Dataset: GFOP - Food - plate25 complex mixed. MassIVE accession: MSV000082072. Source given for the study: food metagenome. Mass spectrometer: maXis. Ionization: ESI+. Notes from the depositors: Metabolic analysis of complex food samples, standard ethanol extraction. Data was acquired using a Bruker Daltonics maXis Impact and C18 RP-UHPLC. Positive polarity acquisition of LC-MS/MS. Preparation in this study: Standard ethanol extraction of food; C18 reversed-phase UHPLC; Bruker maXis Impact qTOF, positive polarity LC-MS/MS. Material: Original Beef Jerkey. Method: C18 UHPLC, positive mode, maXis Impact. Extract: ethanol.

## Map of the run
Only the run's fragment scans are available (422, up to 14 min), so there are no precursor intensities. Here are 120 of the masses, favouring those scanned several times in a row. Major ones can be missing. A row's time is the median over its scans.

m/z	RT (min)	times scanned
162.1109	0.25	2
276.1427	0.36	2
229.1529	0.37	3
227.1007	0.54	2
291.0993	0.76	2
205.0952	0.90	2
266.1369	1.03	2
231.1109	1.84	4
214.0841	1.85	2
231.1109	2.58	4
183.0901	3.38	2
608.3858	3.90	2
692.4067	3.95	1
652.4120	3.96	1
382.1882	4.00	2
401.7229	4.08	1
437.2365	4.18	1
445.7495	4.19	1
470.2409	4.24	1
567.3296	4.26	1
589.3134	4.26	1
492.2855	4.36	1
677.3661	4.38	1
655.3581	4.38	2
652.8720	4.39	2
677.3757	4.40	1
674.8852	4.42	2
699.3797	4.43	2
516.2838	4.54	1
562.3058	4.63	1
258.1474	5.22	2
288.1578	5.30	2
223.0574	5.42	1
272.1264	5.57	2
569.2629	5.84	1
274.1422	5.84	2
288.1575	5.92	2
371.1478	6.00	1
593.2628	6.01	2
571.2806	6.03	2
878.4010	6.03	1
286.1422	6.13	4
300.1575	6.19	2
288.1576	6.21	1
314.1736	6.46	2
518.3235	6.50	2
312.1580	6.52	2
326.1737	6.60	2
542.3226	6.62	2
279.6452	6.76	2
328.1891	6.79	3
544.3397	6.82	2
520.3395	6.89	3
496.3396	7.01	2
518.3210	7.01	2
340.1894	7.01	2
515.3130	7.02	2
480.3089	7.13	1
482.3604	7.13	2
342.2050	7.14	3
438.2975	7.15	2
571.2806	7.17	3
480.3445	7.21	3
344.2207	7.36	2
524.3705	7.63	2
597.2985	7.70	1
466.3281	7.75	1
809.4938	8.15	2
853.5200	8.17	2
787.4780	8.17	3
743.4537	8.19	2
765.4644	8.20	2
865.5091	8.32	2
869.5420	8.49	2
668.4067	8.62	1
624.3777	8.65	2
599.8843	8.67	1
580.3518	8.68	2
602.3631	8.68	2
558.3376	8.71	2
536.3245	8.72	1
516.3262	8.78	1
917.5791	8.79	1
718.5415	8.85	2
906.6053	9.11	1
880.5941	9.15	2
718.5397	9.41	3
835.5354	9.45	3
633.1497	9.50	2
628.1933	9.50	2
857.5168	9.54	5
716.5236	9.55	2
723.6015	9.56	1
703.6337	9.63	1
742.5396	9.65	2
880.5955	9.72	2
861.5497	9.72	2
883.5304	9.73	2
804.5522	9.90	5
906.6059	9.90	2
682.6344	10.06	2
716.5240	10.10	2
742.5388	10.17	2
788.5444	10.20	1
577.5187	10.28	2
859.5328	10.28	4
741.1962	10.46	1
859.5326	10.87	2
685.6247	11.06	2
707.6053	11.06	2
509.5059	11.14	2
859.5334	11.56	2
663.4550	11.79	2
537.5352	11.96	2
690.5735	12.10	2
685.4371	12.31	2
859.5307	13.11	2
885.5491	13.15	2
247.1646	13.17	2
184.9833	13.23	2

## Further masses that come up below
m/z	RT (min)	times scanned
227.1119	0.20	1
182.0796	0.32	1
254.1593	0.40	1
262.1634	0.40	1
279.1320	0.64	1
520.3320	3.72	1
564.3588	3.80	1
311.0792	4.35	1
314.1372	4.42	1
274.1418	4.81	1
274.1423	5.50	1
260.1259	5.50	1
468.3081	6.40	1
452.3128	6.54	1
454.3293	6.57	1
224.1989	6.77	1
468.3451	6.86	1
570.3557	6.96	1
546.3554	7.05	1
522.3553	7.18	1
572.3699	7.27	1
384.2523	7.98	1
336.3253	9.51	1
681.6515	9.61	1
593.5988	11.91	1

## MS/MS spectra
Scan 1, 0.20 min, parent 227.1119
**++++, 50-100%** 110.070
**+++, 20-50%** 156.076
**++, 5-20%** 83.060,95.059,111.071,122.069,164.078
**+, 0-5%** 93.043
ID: C9H14N4O3, seen as [M+H]+. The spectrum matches Carnosine, NCCC(=O)NC(Cc1cnc[nH]1)C(=O)O (MSI level 2). Regioisomers cannot be ruled out by MS2.
Fragment ions:
- 83.060 C4H7N2+
- 93.043 C5H5N2+
- 95.059 C5H7N2+
- 110.070 C5H8N3+ histidine immonium
- 122.069 C6H8N3+
- 156.076 C6H10N3O2+ (C3H5NO lost)
- 164.078 C8H10N3O+ (CH5NO2 lost)

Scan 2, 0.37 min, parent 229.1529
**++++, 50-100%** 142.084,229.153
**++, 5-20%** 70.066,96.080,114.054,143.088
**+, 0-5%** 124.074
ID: [M]+ of C11H21N2O3; best candidate, uncertain: Tmap, CC(C(=O)N1CCCC1C(=O)[O-])[N+](C)(C)C.
Possible structures (probability):
- Tmap, CC(C(=O)N1CCCC1C(=O)[O-])[N+](C)(C)C as [M]+: 69%
- C[N+](C)(C)CCC(=O)N1CCCC1C(=O)O as [M]+ (in silico): 3%
- something else: 28%
Fragment ions:
- 70.066 C4H8N+
- 96.080 C6H10N+
- 114.054 C5H8NO2+
- 124.074 C7H10NO+
- 142.084 C7H12NO2+ (C4H9NO lost)
- 229.153 C11H21N2O3+ (precursor)

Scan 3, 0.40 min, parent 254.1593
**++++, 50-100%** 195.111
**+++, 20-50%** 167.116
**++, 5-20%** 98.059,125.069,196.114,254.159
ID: [M+H]+ of C11H19N5O2; a weak lead is Verpacamide A, NC(N)=NCCCC1NC(=O)C2CCCN2C1=O or something close to it.
Fragment ions:
- 98.059 C5H8NO+
- 125.069 C6H9N2O+
- 167.116 C9H15N2O+ (C2H5N3O lost)
- 195.111 C10H15N2O2+ (CH5N3 lost)
- 254.159 C11H20N5O2+ (precursor)

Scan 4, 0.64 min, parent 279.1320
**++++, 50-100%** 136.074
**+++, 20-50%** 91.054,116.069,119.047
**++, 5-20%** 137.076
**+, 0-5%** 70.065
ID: [M+H]+, C14H18N2O4, NC(Cc1ccc(O)cc1)C(=O)N1CCCC1C(=O)O, tyrosyl-proline [level 2] Stereochemistry is not determined.
Fragment ions:
- 70.065 C4H8N+ pyrrolinium (proline/pyrrolidine immonium)
- 91.054 C7H7+ benzyl/tropylium
- 116.069 C5H10NO2+
- 119.047 C8H7O+
- 136.074 C8H10NO+ tyrosine immonium

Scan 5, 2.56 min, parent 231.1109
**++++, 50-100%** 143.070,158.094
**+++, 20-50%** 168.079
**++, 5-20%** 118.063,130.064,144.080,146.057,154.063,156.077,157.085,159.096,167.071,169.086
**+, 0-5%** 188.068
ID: Putatively Tetrahydroharman-3-carboxylic acid (C13H14N2O2, [M+H]+): CC1NC(C(=O)O)Cc2c1[nH]c1ccccc21 A positional isomer or stereoisomer could give the same spectrum.
Fragment ions:
- 118.063 C8H8N+
- 130.064 C9H8N+ indolylmethyl (quinolinium)
- 144.080 C10H10N+ (C3H5NO2 lost)
- 146.057 C9H8NO+ (C4H7NO lost)
- 154.063 C11H8N+ (C2H7NO2 lost)
- 156.077 C11H10N+ (C2H5NO2 lost)
- 158.094 C11H12N+ (C2H3NO2 lost)
- 168.079 C12H10N+ (CH5NO2 lost)
- 188.068 C11H10NO2+ (C2H5N lost)

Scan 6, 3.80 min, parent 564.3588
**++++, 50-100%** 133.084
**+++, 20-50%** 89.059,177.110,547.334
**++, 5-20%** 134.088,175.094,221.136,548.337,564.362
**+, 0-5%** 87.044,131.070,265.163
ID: C24H50O13, seen as [M+NH4]+. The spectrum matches dodecaethylene glycol, OCCOCCOCCOCCOCCOCCOCCOCCOCCOCCOCCOCCO (MSI level 2). Stereochemistry is not determined.
Fragment ions:
- 87.044 C4H7O2+
- 89.059 C4H9O2+
- 131.070 C6H11O3+
- 133.084 C6H13O3+
- 175.094 C8H15O4+
- 177.110 C8H17O4+
- 221.136 C10H21O5+
- 265.163 C12H25O6+

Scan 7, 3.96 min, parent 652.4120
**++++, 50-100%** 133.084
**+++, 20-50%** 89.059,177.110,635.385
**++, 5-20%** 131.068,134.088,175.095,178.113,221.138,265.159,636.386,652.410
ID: Tentative: HO-PEG14-OH (C28H58O15, [M+NH4]+), OCCOCCOCCOCCOCCOCCOCCOCCOCCOCCOCCOCCOCCOCCO, or a close isomer.
Fragment ions:
- 89.059 C4H9O2+
- 131.068 C6H11O3+
- 133.084 C6H13O3+
- 175.095 C8H15O4+
- 177.110 C8H17O4+
- 221.138 C10H21O5+
- 635.385 C28H59O15+ (NH3 lost)
- 652.410 C28H62NO15+ (precursor)

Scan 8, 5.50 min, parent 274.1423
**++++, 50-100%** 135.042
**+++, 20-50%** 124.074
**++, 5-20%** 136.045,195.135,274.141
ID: [M+H]+ of C16H19NO3, probably Piperamide-C5:1, O=C(C=CCCc1ccc2c(c1)OCO2)N1CCCC1. Class: Benzodioxoles.
Possible structures for C16H19NO3 [M+H]+ (probability):
- Piperamide-C5:1, O=C(C=CCCc1ccc2c(c1)OCO2)N1CCCC1: 71%
- something else: 29%
Fragment ions:
- 124.074 C7H10NO+
- 135.042 C8H7O2+ methylenedioxybenzyl or methoxybenzoyl
- 274.141 C16H20NO3+ (precursor)

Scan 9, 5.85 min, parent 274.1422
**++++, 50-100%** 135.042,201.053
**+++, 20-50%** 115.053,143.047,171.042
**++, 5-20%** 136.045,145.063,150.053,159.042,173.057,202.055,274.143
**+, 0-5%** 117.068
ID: [M+H]+ of Piperlonguminine (C16H19NO3); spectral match. CC(C)CNC(=O)C=CC=Cc1ccc2c(c1)OCO2 Regioisomers cannot be ruled out by MS2.
Fragment ions:
- 115.053 C9H7+
- 117.068 C9H9+
- 135.042 C8H7O2+
- 143.047 C10H7O+
- 145.063 C10H9O+
- 150.053 C8H8NO2+
- 159.042 C10H7O2+
- 171.042 C11H7O2+
- 173.057 C11H9O2+
- 201.053 C12H9O3+ (C4H11N lost)
- 274.143 C16H20NO3+ (precursor)

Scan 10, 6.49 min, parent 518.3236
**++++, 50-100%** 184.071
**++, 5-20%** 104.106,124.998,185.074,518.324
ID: Fragments are those of a lysophosphatidylcholine. Mass fits LPC 18:3, C26H48NO7P, as [M+H]+.
Fragment ions:
- 104.106 C5H14NO+
- 124.998 C2H6O4P+
- 184.071 C5H15NO4P+
- 518.324 C26H49NO7P+ (precursor)

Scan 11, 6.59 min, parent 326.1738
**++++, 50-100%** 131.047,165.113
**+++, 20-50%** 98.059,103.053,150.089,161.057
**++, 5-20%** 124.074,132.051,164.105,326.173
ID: [M+H]+ of C20H23NO3, probably O=C(C=CC=CCCC=Cc1ccc2c(c1)OCO2)N1CCCC1.
Possible structures for C20H23NO3 [M+H]+ (probability):
- O=C(C=CC=CCCC=Cc1ccc2c(c1)OCO2)N1CCCC1: 70%
- something else: 30%
Fragment ions:
- 98.059 C5H8NO+
- 103.053 C8H7+
- 124.074 C7H10NO+
- 131.047 C9H7O+
- 150.089 C9H12NO+
- 161.057 C10H9O2+
- 164.105 C10H14NO+
- 326.173 C20H24NO3+ (precursor)

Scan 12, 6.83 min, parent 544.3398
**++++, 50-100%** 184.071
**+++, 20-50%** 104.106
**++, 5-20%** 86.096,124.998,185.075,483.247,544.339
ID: LPC 20:4, C28H50NO7P, [M+H]+; lysophosphatidylcholine by its class-specific fragments. The chain is known only by its carbons and double bonds.
Fragment ions:
- 86.096 C5H12N+
- 104.106 C5H14NO+
- 124.998 C2H6O4P+
- 184.071 C5H15NO4P+
- 544.339 C28H51NO7P+ (precursor)

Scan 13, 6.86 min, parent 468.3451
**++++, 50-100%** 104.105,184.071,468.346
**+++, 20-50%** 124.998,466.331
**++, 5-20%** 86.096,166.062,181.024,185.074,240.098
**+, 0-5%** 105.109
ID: Tentatively the lipid LPC O-15:0 (C23H50NO6P, [M+H]+).
Fragment ions:
- 86.096 C5H12N+
- 104.105 C5H14NO+
- 124.998 C2H6O4P+
- 181.024 C5H10O5P+
- 184.071 C5H15NO4P+

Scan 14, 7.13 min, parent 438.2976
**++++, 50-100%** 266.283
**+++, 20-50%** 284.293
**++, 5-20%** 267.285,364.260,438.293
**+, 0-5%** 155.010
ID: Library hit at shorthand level: LPE O-16:1 | C21H44NO6P | [M+H]+. Double-bond position and branching are not determined.
Fragment ions:
- 266.283 C18H36N+
- 284.293 C18H38NO+
- 364.260 C18H39NO4P+ (C3H6O2 lost)
- 438.293 C21H45NO6P+ (precursor)

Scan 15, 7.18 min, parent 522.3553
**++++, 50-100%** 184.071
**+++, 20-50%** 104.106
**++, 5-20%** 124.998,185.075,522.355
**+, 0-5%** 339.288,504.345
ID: [M+H]+ of LPC 18:1, C26H52NO7P (rule-based lipid annotation). Double-bond position and branching are not determined.
Fragment ions:
- 104.106 C5H14NO+
- 124.998 C2H6O4P+
- 184.071 C5H15NO4P+
- 504.345 C26H51NO6P+ (H2O lost)
- 522.355 C26H53NO7P+ (precursor)

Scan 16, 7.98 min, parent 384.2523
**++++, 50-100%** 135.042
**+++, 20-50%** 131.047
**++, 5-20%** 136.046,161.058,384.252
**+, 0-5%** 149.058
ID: C24H33NO3, seen as [M+H]+. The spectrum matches guineensine, C(C=CC=CC(=O)NCC(C)C)CCCCCC=Cc1ccc2c(c1)OCO2 (MSI level 2). Branching and double-bond position are not determined by this spectrum.
Fragment ions:
- 131.047 C9H7O+
- 135.042 C8H7O2+
- 149.058 C9H9O2+
- 161.058 C10H9O2+
- 384.252 C24H34NO3+ (precursor)

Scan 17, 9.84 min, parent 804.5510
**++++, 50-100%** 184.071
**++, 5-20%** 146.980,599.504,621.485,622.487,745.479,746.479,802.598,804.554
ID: Lipid PC 38:7 (C46H78NO8P, [M+H]+); chains and positions are not fixed.
Fragment ions:
- 184.071 C5H15NO4P+
- 745.479 C43H70O8P+ (C3H9N lost)
- 804.554 C46H79NO8P+ (precursor)

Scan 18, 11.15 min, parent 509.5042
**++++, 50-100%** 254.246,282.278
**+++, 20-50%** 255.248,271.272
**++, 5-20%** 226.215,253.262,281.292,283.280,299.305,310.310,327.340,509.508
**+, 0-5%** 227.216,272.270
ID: [M+H]+ of C32H64N2O2; a weak lead is N-[2-(tetradecanoylamino)ethyl]hexadecanamide, CCCCCCCCCCCCCCCC(=O)NCCNC(=O)CCCCCCCCCCCCC or something close to it.
Fragment ions:
- 226.215 C14H28NO+
- 253.262 C16H33N2+
- 254.246 C16H32NO+
- 271.272 C16H35N2O+
- 281.292 C18H37N2+
- 282.278 C18H36NO+
- 299.305 C18H39N2O+
- 310.310 C20H40NO+

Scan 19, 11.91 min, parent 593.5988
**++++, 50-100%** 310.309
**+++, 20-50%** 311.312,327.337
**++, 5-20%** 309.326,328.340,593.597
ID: [M+H]+ of C38H76N2O2; a weak lead is CCCCCCCCCCCCCCCCCC(=O)NCCNC(=O)CCCCCCCCCCCCCCCCC or something close to it.
Fragment ions:
- 309.326 C20H41N2+
- 310.309 C20H40NO+
- 327.337 C20H43N2O+
- 593.597 C38H77N2O2+ (precursor)

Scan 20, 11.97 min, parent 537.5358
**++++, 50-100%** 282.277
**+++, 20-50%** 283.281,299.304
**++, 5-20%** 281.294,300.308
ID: [M+H]+ of C34H68N2O2; a weak lead is N-[2-(hexadecanoylamino)ethyl]hexadecanamide, CCCCCCCCCCCCCCCC(=O)NCCNC(=O)CCCCCCCCCCCCCCC or something close to it.
Fragment ions:
- 281.294 C18H37N2+
- 282.277 C18H36NO+
- 299.304 C18H39N2O+

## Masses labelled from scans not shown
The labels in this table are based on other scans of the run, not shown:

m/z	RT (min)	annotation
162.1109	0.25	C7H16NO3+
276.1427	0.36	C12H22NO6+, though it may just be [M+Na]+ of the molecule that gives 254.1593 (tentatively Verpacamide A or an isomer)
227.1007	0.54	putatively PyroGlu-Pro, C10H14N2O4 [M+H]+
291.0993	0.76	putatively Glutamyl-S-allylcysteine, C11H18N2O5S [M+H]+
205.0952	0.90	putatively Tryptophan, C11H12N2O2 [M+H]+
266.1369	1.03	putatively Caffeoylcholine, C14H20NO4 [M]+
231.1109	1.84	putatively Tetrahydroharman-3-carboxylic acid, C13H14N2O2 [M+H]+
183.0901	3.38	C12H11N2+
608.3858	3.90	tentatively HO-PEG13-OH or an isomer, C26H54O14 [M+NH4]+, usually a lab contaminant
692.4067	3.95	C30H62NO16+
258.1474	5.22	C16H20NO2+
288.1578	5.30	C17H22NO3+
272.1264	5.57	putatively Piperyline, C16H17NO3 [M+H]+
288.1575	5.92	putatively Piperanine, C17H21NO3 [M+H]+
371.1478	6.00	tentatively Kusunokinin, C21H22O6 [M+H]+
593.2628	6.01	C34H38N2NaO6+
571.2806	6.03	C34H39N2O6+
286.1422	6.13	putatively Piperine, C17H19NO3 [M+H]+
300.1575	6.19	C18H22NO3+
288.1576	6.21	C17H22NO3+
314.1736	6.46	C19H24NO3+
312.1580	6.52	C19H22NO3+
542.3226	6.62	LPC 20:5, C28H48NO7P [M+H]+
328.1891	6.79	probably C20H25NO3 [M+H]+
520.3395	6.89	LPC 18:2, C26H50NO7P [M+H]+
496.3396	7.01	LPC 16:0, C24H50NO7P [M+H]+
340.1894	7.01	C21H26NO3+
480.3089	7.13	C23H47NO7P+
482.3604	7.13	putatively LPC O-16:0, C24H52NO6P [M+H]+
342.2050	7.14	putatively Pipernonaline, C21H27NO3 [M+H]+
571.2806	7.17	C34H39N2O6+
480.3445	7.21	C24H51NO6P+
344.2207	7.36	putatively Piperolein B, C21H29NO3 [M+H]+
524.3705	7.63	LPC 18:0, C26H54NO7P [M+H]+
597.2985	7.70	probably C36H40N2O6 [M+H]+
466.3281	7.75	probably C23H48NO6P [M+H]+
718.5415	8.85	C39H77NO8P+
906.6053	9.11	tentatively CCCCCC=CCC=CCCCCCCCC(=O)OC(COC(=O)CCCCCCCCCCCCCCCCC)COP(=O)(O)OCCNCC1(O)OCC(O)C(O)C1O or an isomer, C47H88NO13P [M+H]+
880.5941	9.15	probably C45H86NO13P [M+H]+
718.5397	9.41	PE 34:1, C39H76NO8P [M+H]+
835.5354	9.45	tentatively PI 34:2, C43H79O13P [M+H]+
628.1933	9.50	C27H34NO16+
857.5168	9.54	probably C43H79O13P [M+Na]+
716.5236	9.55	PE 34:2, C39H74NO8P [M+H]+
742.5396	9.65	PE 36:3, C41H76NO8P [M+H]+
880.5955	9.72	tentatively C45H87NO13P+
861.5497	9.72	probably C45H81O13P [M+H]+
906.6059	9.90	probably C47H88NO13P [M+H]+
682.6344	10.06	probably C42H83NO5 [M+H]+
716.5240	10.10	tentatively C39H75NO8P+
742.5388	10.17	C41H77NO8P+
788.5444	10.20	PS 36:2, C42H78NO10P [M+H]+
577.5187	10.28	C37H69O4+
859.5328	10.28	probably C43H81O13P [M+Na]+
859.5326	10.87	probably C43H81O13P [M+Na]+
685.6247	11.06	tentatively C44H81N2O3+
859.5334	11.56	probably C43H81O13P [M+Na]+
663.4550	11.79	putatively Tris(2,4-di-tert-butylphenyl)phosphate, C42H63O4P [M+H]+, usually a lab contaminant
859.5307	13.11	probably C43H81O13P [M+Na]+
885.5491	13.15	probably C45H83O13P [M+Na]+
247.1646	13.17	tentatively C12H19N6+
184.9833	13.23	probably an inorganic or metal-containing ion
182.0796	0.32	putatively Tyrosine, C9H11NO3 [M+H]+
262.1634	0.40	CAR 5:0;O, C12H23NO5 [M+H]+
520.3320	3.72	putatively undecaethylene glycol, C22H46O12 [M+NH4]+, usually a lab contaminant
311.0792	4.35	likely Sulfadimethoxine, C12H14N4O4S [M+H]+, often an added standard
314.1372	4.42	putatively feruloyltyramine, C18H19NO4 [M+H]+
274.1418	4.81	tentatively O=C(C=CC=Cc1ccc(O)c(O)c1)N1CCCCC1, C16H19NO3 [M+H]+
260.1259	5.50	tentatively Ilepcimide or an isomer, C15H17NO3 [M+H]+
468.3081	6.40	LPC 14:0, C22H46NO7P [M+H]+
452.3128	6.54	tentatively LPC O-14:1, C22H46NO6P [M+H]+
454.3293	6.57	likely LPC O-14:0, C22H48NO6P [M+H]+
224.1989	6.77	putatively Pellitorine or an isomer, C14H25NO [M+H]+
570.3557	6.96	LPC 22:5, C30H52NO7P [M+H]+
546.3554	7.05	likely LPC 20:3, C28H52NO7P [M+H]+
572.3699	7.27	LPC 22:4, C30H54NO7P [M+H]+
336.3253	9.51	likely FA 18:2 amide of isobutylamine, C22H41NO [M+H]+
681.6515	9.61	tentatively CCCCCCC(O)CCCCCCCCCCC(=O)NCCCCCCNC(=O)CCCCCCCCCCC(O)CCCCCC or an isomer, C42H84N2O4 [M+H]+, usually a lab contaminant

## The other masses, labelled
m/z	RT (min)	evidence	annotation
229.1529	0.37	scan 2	tentatively Tmap, C11H21N2O3 [M]+
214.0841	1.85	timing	probably [M+H-NH3]+ of the molecule that gives 231.1109 (putatively Tetrahydroharman-3-carboxylic acid)
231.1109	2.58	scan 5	putatively Tetrahydroharman-3-carboxylic acid, C13H14N2O2 [M+H]+
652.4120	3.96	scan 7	tentatively HO-PEG14-OH or an isomer, C28H58O15 [M+NH4]+, usually a lab contaminant
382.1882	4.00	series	likely an ethoxylated polymer, in a series with steps of C2H4O
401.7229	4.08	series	likely an ethoxylated polymer, in a series with steps of C2H4O
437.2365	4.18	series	likely an ethoxylated polymer, in a series with steps of C2H4O
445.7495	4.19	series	likely an ethoxylated polymer, in a series with steps of C2H4O
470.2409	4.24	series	likely an ethoxylated polymer, in a series with steps of C2H4O
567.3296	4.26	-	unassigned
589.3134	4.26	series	likely an ethoxylated polymer, in a series with steps of C2H4O
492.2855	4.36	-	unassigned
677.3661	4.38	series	likely an ethoxylated polymer, in a series with steps of C2H4O
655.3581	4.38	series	likely an ethoxylated polymer, in a series with steps of C2H4O
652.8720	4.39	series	likely an ethoxylated polymer, in a series with steps of C2H4O
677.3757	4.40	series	likely an ethoxylated polymer, in a series with steps of C2H4O
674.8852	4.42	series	likely an ethoxylated polymer, in a series with steps of C2H4O
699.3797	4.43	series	likely an ethoxylated polymer, in a series with steps of C2H4O
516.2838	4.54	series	likely an ethoxylated polymer, in a series with steps of C2H4O
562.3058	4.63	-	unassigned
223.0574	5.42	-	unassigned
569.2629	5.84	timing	probably [2M+Na]+ of the molecule that gives 274.1422 (putatively Piperlonguminine)
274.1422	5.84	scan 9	putatively Piperlonguminine, C16H19NO3 [M+H]+
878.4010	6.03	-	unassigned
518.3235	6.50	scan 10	LPC 18:3, C26H48NO7P [M+H]+
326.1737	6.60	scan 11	likely O=C(C=CC=CCCC=Cc1ccc2c(c1)OCO2)N1CCCC1, C20H23NO3 [M+H]+
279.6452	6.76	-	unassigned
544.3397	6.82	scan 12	LPC 20:4, C28H50NO7P [M+H]+
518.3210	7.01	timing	probably [M+Na]+ of the molecule that gives 496.3396 (LPC 16:0)
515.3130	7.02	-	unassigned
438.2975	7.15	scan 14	putatively LPE O-16:1, C21H44NO6P [M+H]+
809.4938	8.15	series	likely an ethoxylated polymer, in a series with steps of C2H4O
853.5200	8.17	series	likely an ethoxylated polymer, in a series with steps of C2H4O
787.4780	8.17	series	likely an ethoxylated polymer, in a series with steps of C2H4O
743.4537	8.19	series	likely an ethoxylated polymer, in a series with steps of C2H4O
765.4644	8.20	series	likely an ethoxylated polymer, in a series with steps of C2H4O
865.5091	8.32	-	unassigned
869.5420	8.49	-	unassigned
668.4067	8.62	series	likely an ethoxylated polymer, in a series with steps of C2H4O
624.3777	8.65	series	likely an ethoxylated polymer, in a series with steps of C2H4O
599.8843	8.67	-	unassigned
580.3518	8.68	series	likely an ethoxylated polymer, in a series with steps of C2H4O
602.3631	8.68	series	likely an ethoxylated polymer, in a series with steps of C2H4O
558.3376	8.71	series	likely an ethoxylated polymer, in a series with steps of C2H4O
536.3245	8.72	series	likely an ethoxylated polymer, in a series with steps of C2H4O
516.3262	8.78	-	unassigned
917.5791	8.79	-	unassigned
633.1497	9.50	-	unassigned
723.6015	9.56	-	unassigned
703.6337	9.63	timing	probably [M+Na]+ of the molecule that gives 681.6515 (C42H84N2O4), usually a lab contaminant
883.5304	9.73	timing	probably [M+Na]+ of the molecule that gives 861.5497 (C45H81O13P)
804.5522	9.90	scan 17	PC 38:7, C46H78NO8P [M+H]+
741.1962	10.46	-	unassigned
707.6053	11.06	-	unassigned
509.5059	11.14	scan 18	tentatively N-[2-(tetradecanoylamino)ethyl]hexadecanamide or an isomer, C32H64N2O2 [M+H]+, usually a lab contaminant
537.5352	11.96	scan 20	tentatively N-[2-(hexadecanoylamino)ethyl]hexadecanamide or an isomer, C34H68N2O2 [M+H]+, usually a lab contaminant
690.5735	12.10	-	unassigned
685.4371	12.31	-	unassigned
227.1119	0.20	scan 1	putatively Carnosine, C9H14N4O3 [M+H]+
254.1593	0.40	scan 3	tentatively Verpacamide A or an isomer, C11H19N5O2 [M+H]+
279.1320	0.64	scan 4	putatively tyrosyl-proline, C14H18N2O4 [M+H]+
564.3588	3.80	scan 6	putatively dodecaethylene glycol, C24H50O13 [M+NH4]+, usually a lab contaminant
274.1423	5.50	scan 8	likely Piperamide-C5:1, C16H19NO3 [M+H]+
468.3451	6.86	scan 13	tentatively LPC O-15:0, C23H50NO6P [M+H]+
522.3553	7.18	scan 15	LPC 18:1, C26H52NO7P [M+H]+
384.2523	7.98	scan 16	putatively guineensine or an isomer, C24H33NO3 [M+H]+
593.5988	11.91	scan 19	tentatively CCCCCCCCCCCCCCCCCC(=O)NCCNC(=O)CCCCCCCCCCCCCCCCC or an isomer, C38H76N2O2 [M+H]+, usually a lab contaminant

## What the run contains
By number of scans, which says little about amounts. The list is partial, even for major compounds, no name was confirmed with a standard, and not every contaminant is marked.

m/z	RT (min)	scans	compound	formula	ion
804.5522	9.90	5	PC 38:7	C46H78NO8P	[M+H]+
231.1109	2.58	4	putatively Tetrahydroharman-3-carboxylic acid	C13H14N2O2	[M+H]+
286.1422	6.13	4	putatively Piperine	C17H19NO3	[M+H]+
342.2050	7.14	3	putatively Pipernonaline	C21H27NO3	[M+H]+
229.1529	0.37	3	tentatively Tmap	C11H21N2O3	[M]+
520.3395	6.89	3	LPC 18:2	C26H50NO7P	[M+H]+
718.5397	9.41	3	PE 34:1	C39H76NO8P	[M+H]+
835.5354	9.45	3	tentatively PI 34:2	C43H79O13P	[M+H]+
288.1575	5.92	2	putatively Piperanine	C17H21NO3	[M+H]+
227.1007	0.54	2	putatively PyroGlu-Pro	C10H14N2O4	[M+H]+
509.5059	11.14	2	tentatively N-[2-(tetradecanoylamino)ethyl]hexadecanamide or an isomer, usually a lab contaminant	C32H64N2O2	[M+H]+
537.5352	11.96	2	tentatively N-[2-(hexadecanoylamino)ethyl]hexadecanamide or an isomer, usually a lab contaminant	C34H68N2O2	[M+H]+
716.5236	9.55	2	PE 34:2	C39H74NO8P	[M+H]+
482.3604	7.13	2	putatively LPC O-16:0	C24H52NO6P	[M+H]+
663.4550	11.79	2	putatively Tris(2,4-di-tert-butylphenyl)phosphate, usually a lab contaminant	C42H63O4P	[M+H]+
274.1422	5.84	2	putatively Piperlonguminine	C16H19NO3	[M+H]+
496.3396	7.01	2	LPC 16:0	C24H50NO7P	[M+H]+
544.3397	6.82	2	LPC 20:4	C28H50NO7P	[M+H]+
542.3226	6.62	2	LPC 20:5	C28H48NO7P	[M+H]+
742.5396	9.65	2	PE 36:3	C41H76NO8P	[M+H]+
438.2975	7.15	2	putatively LPE O-16:1	C21H44NO6P	[M+H]+
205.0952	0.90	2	putatively Tryptophan	C11H12N2O2	[M+H]+
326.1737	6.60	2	likely O=C(C=CC=CCCC=Cc1ccc2c(c1)OCO2)N1CCCC1	C20H23NO3	[M+H]+
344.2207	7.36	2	putatively Piperolein B	C21H29NO3	[M+H]+
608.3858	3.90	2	tentatively HO-PEG13-OH or an isomer, usually a lab contaminant	C26H54O14	[M+NH4]+
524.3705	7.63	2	LPC 18:0	C26H54NO7P	[M+H]+
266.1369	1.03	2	putatively Caffeoylcholine	C14H20NO4	[M]+
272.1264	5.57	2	putatively Piperyline	C16H17NO3	[M+H]+
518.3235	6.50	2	LPC 18:3	C26H48NO7P	[M+H]+
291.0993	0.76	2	putatively Glutamyl-S-allylcysteine	C11H18N2O5S	[M+H]+
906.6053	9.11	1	tentatively CCCCCC=CCC=CCCCCCCCC(=O)OC(COC(=O)CCCCCCCCCCCCCCCCC)COP(=O)(O)OCCNCC1(O)OCC(O)C(O)C1O or an isomer	C47H88NO13P	[M+H]+
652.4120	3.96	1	tentatively HO-PEG14-OH or an isomer, usually a lab contaminant	C28H58O15	[M+NH4]+
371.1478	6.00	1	tentatively Kusunokinin	C21H22O6	[M+H]+
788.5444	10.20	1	PS 36:2	C42H78NO10P	[M+H]+
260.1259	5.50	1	tentatively Ilepcimide or an isomer	C15H17NO3	[M+H]+
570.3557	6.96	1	LPC 22:5	C30H52NO7P	[M+H]+
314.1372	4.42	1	putatively feruloyltyramine	C18H19NO4	[M+H]+
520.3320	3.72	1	putatively undecaethylene glycol, usually a lab contaminant	C22H46O12	[M+NH4]+
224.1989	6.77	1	putatively Pellitorine or an isomer	C14H25NO	[M+H]+
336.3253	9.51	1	likely FA 18:2 amide of isobutylamine	C22H41NO	[M+H]+
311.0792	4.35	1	likely Sulfadimethoxine, often an added standard	C12H14N4O4S	[M+H]+
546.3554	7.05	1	likely LPC 20:3	C28H52NO7P	[M+H]+
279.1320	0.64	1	putatively tyrosyl-proline	C14H18N2O4	[M+H]+
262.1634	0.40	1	CAR 5:0;O	C12H23NO5	[M+H]+
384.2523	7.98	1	putatively guineensine or an isomer	C24H33NO3	[M+H]+
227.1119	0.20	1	putatively Carnosine	C9H14N4O3	[M+H]+
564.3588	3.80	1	putatively dodecaethylene glycol, usually a lab contaminant	C24H50O13	[M+NH4]+
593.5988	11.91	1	tentatively CCCCCCCCCCCCCCCCCC(=O)NCCNC(=O)CCCCCCCCCCCCCCCCC or an isomer, usually a lab contaminant	C38H76N2O2	[M+H]+
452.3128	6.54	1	tentatively LPC O-14:1	C22H46NO6P	[M+H]+
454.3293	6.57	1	likely LPC O-14:0	C22H48NO6P	[M+H]+
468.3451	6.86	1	tentatively LPC O-15:0	C23H50NO6P	[M+H]+
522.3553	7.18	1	LPC 18:1	C26H52NO7P	[M+H]+
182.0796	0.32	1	putatively Tyrosine	C9H11NO3	[M+H]+
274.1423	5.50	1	likely Piperamide-C5:1	C16H19NO3	[M+H]+
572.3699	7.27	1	LPC 22:4	C30H54NO7P	[M+H]+
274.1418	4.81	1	tentatively O=C(C=CC=Cc1ccc(O)c(O)c1)N1CCCCC1	C16H19NO3	[M+H]+
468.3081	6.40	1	LPC 14:0	C22H46NO7P	[M+H]+
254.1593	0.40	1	tentatively Verpacamide A or an isomer	C11H19N5O2	[M+H]+
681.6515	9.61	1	tentatively CCCCCCC(O)CCCCCCCCCCC(=O)NCCCCCCNC(=O)CCCCCCCCCCC(O)CCCCCC or an isomer, usually a lab contaminant	C42H84N2O4	[M+H]+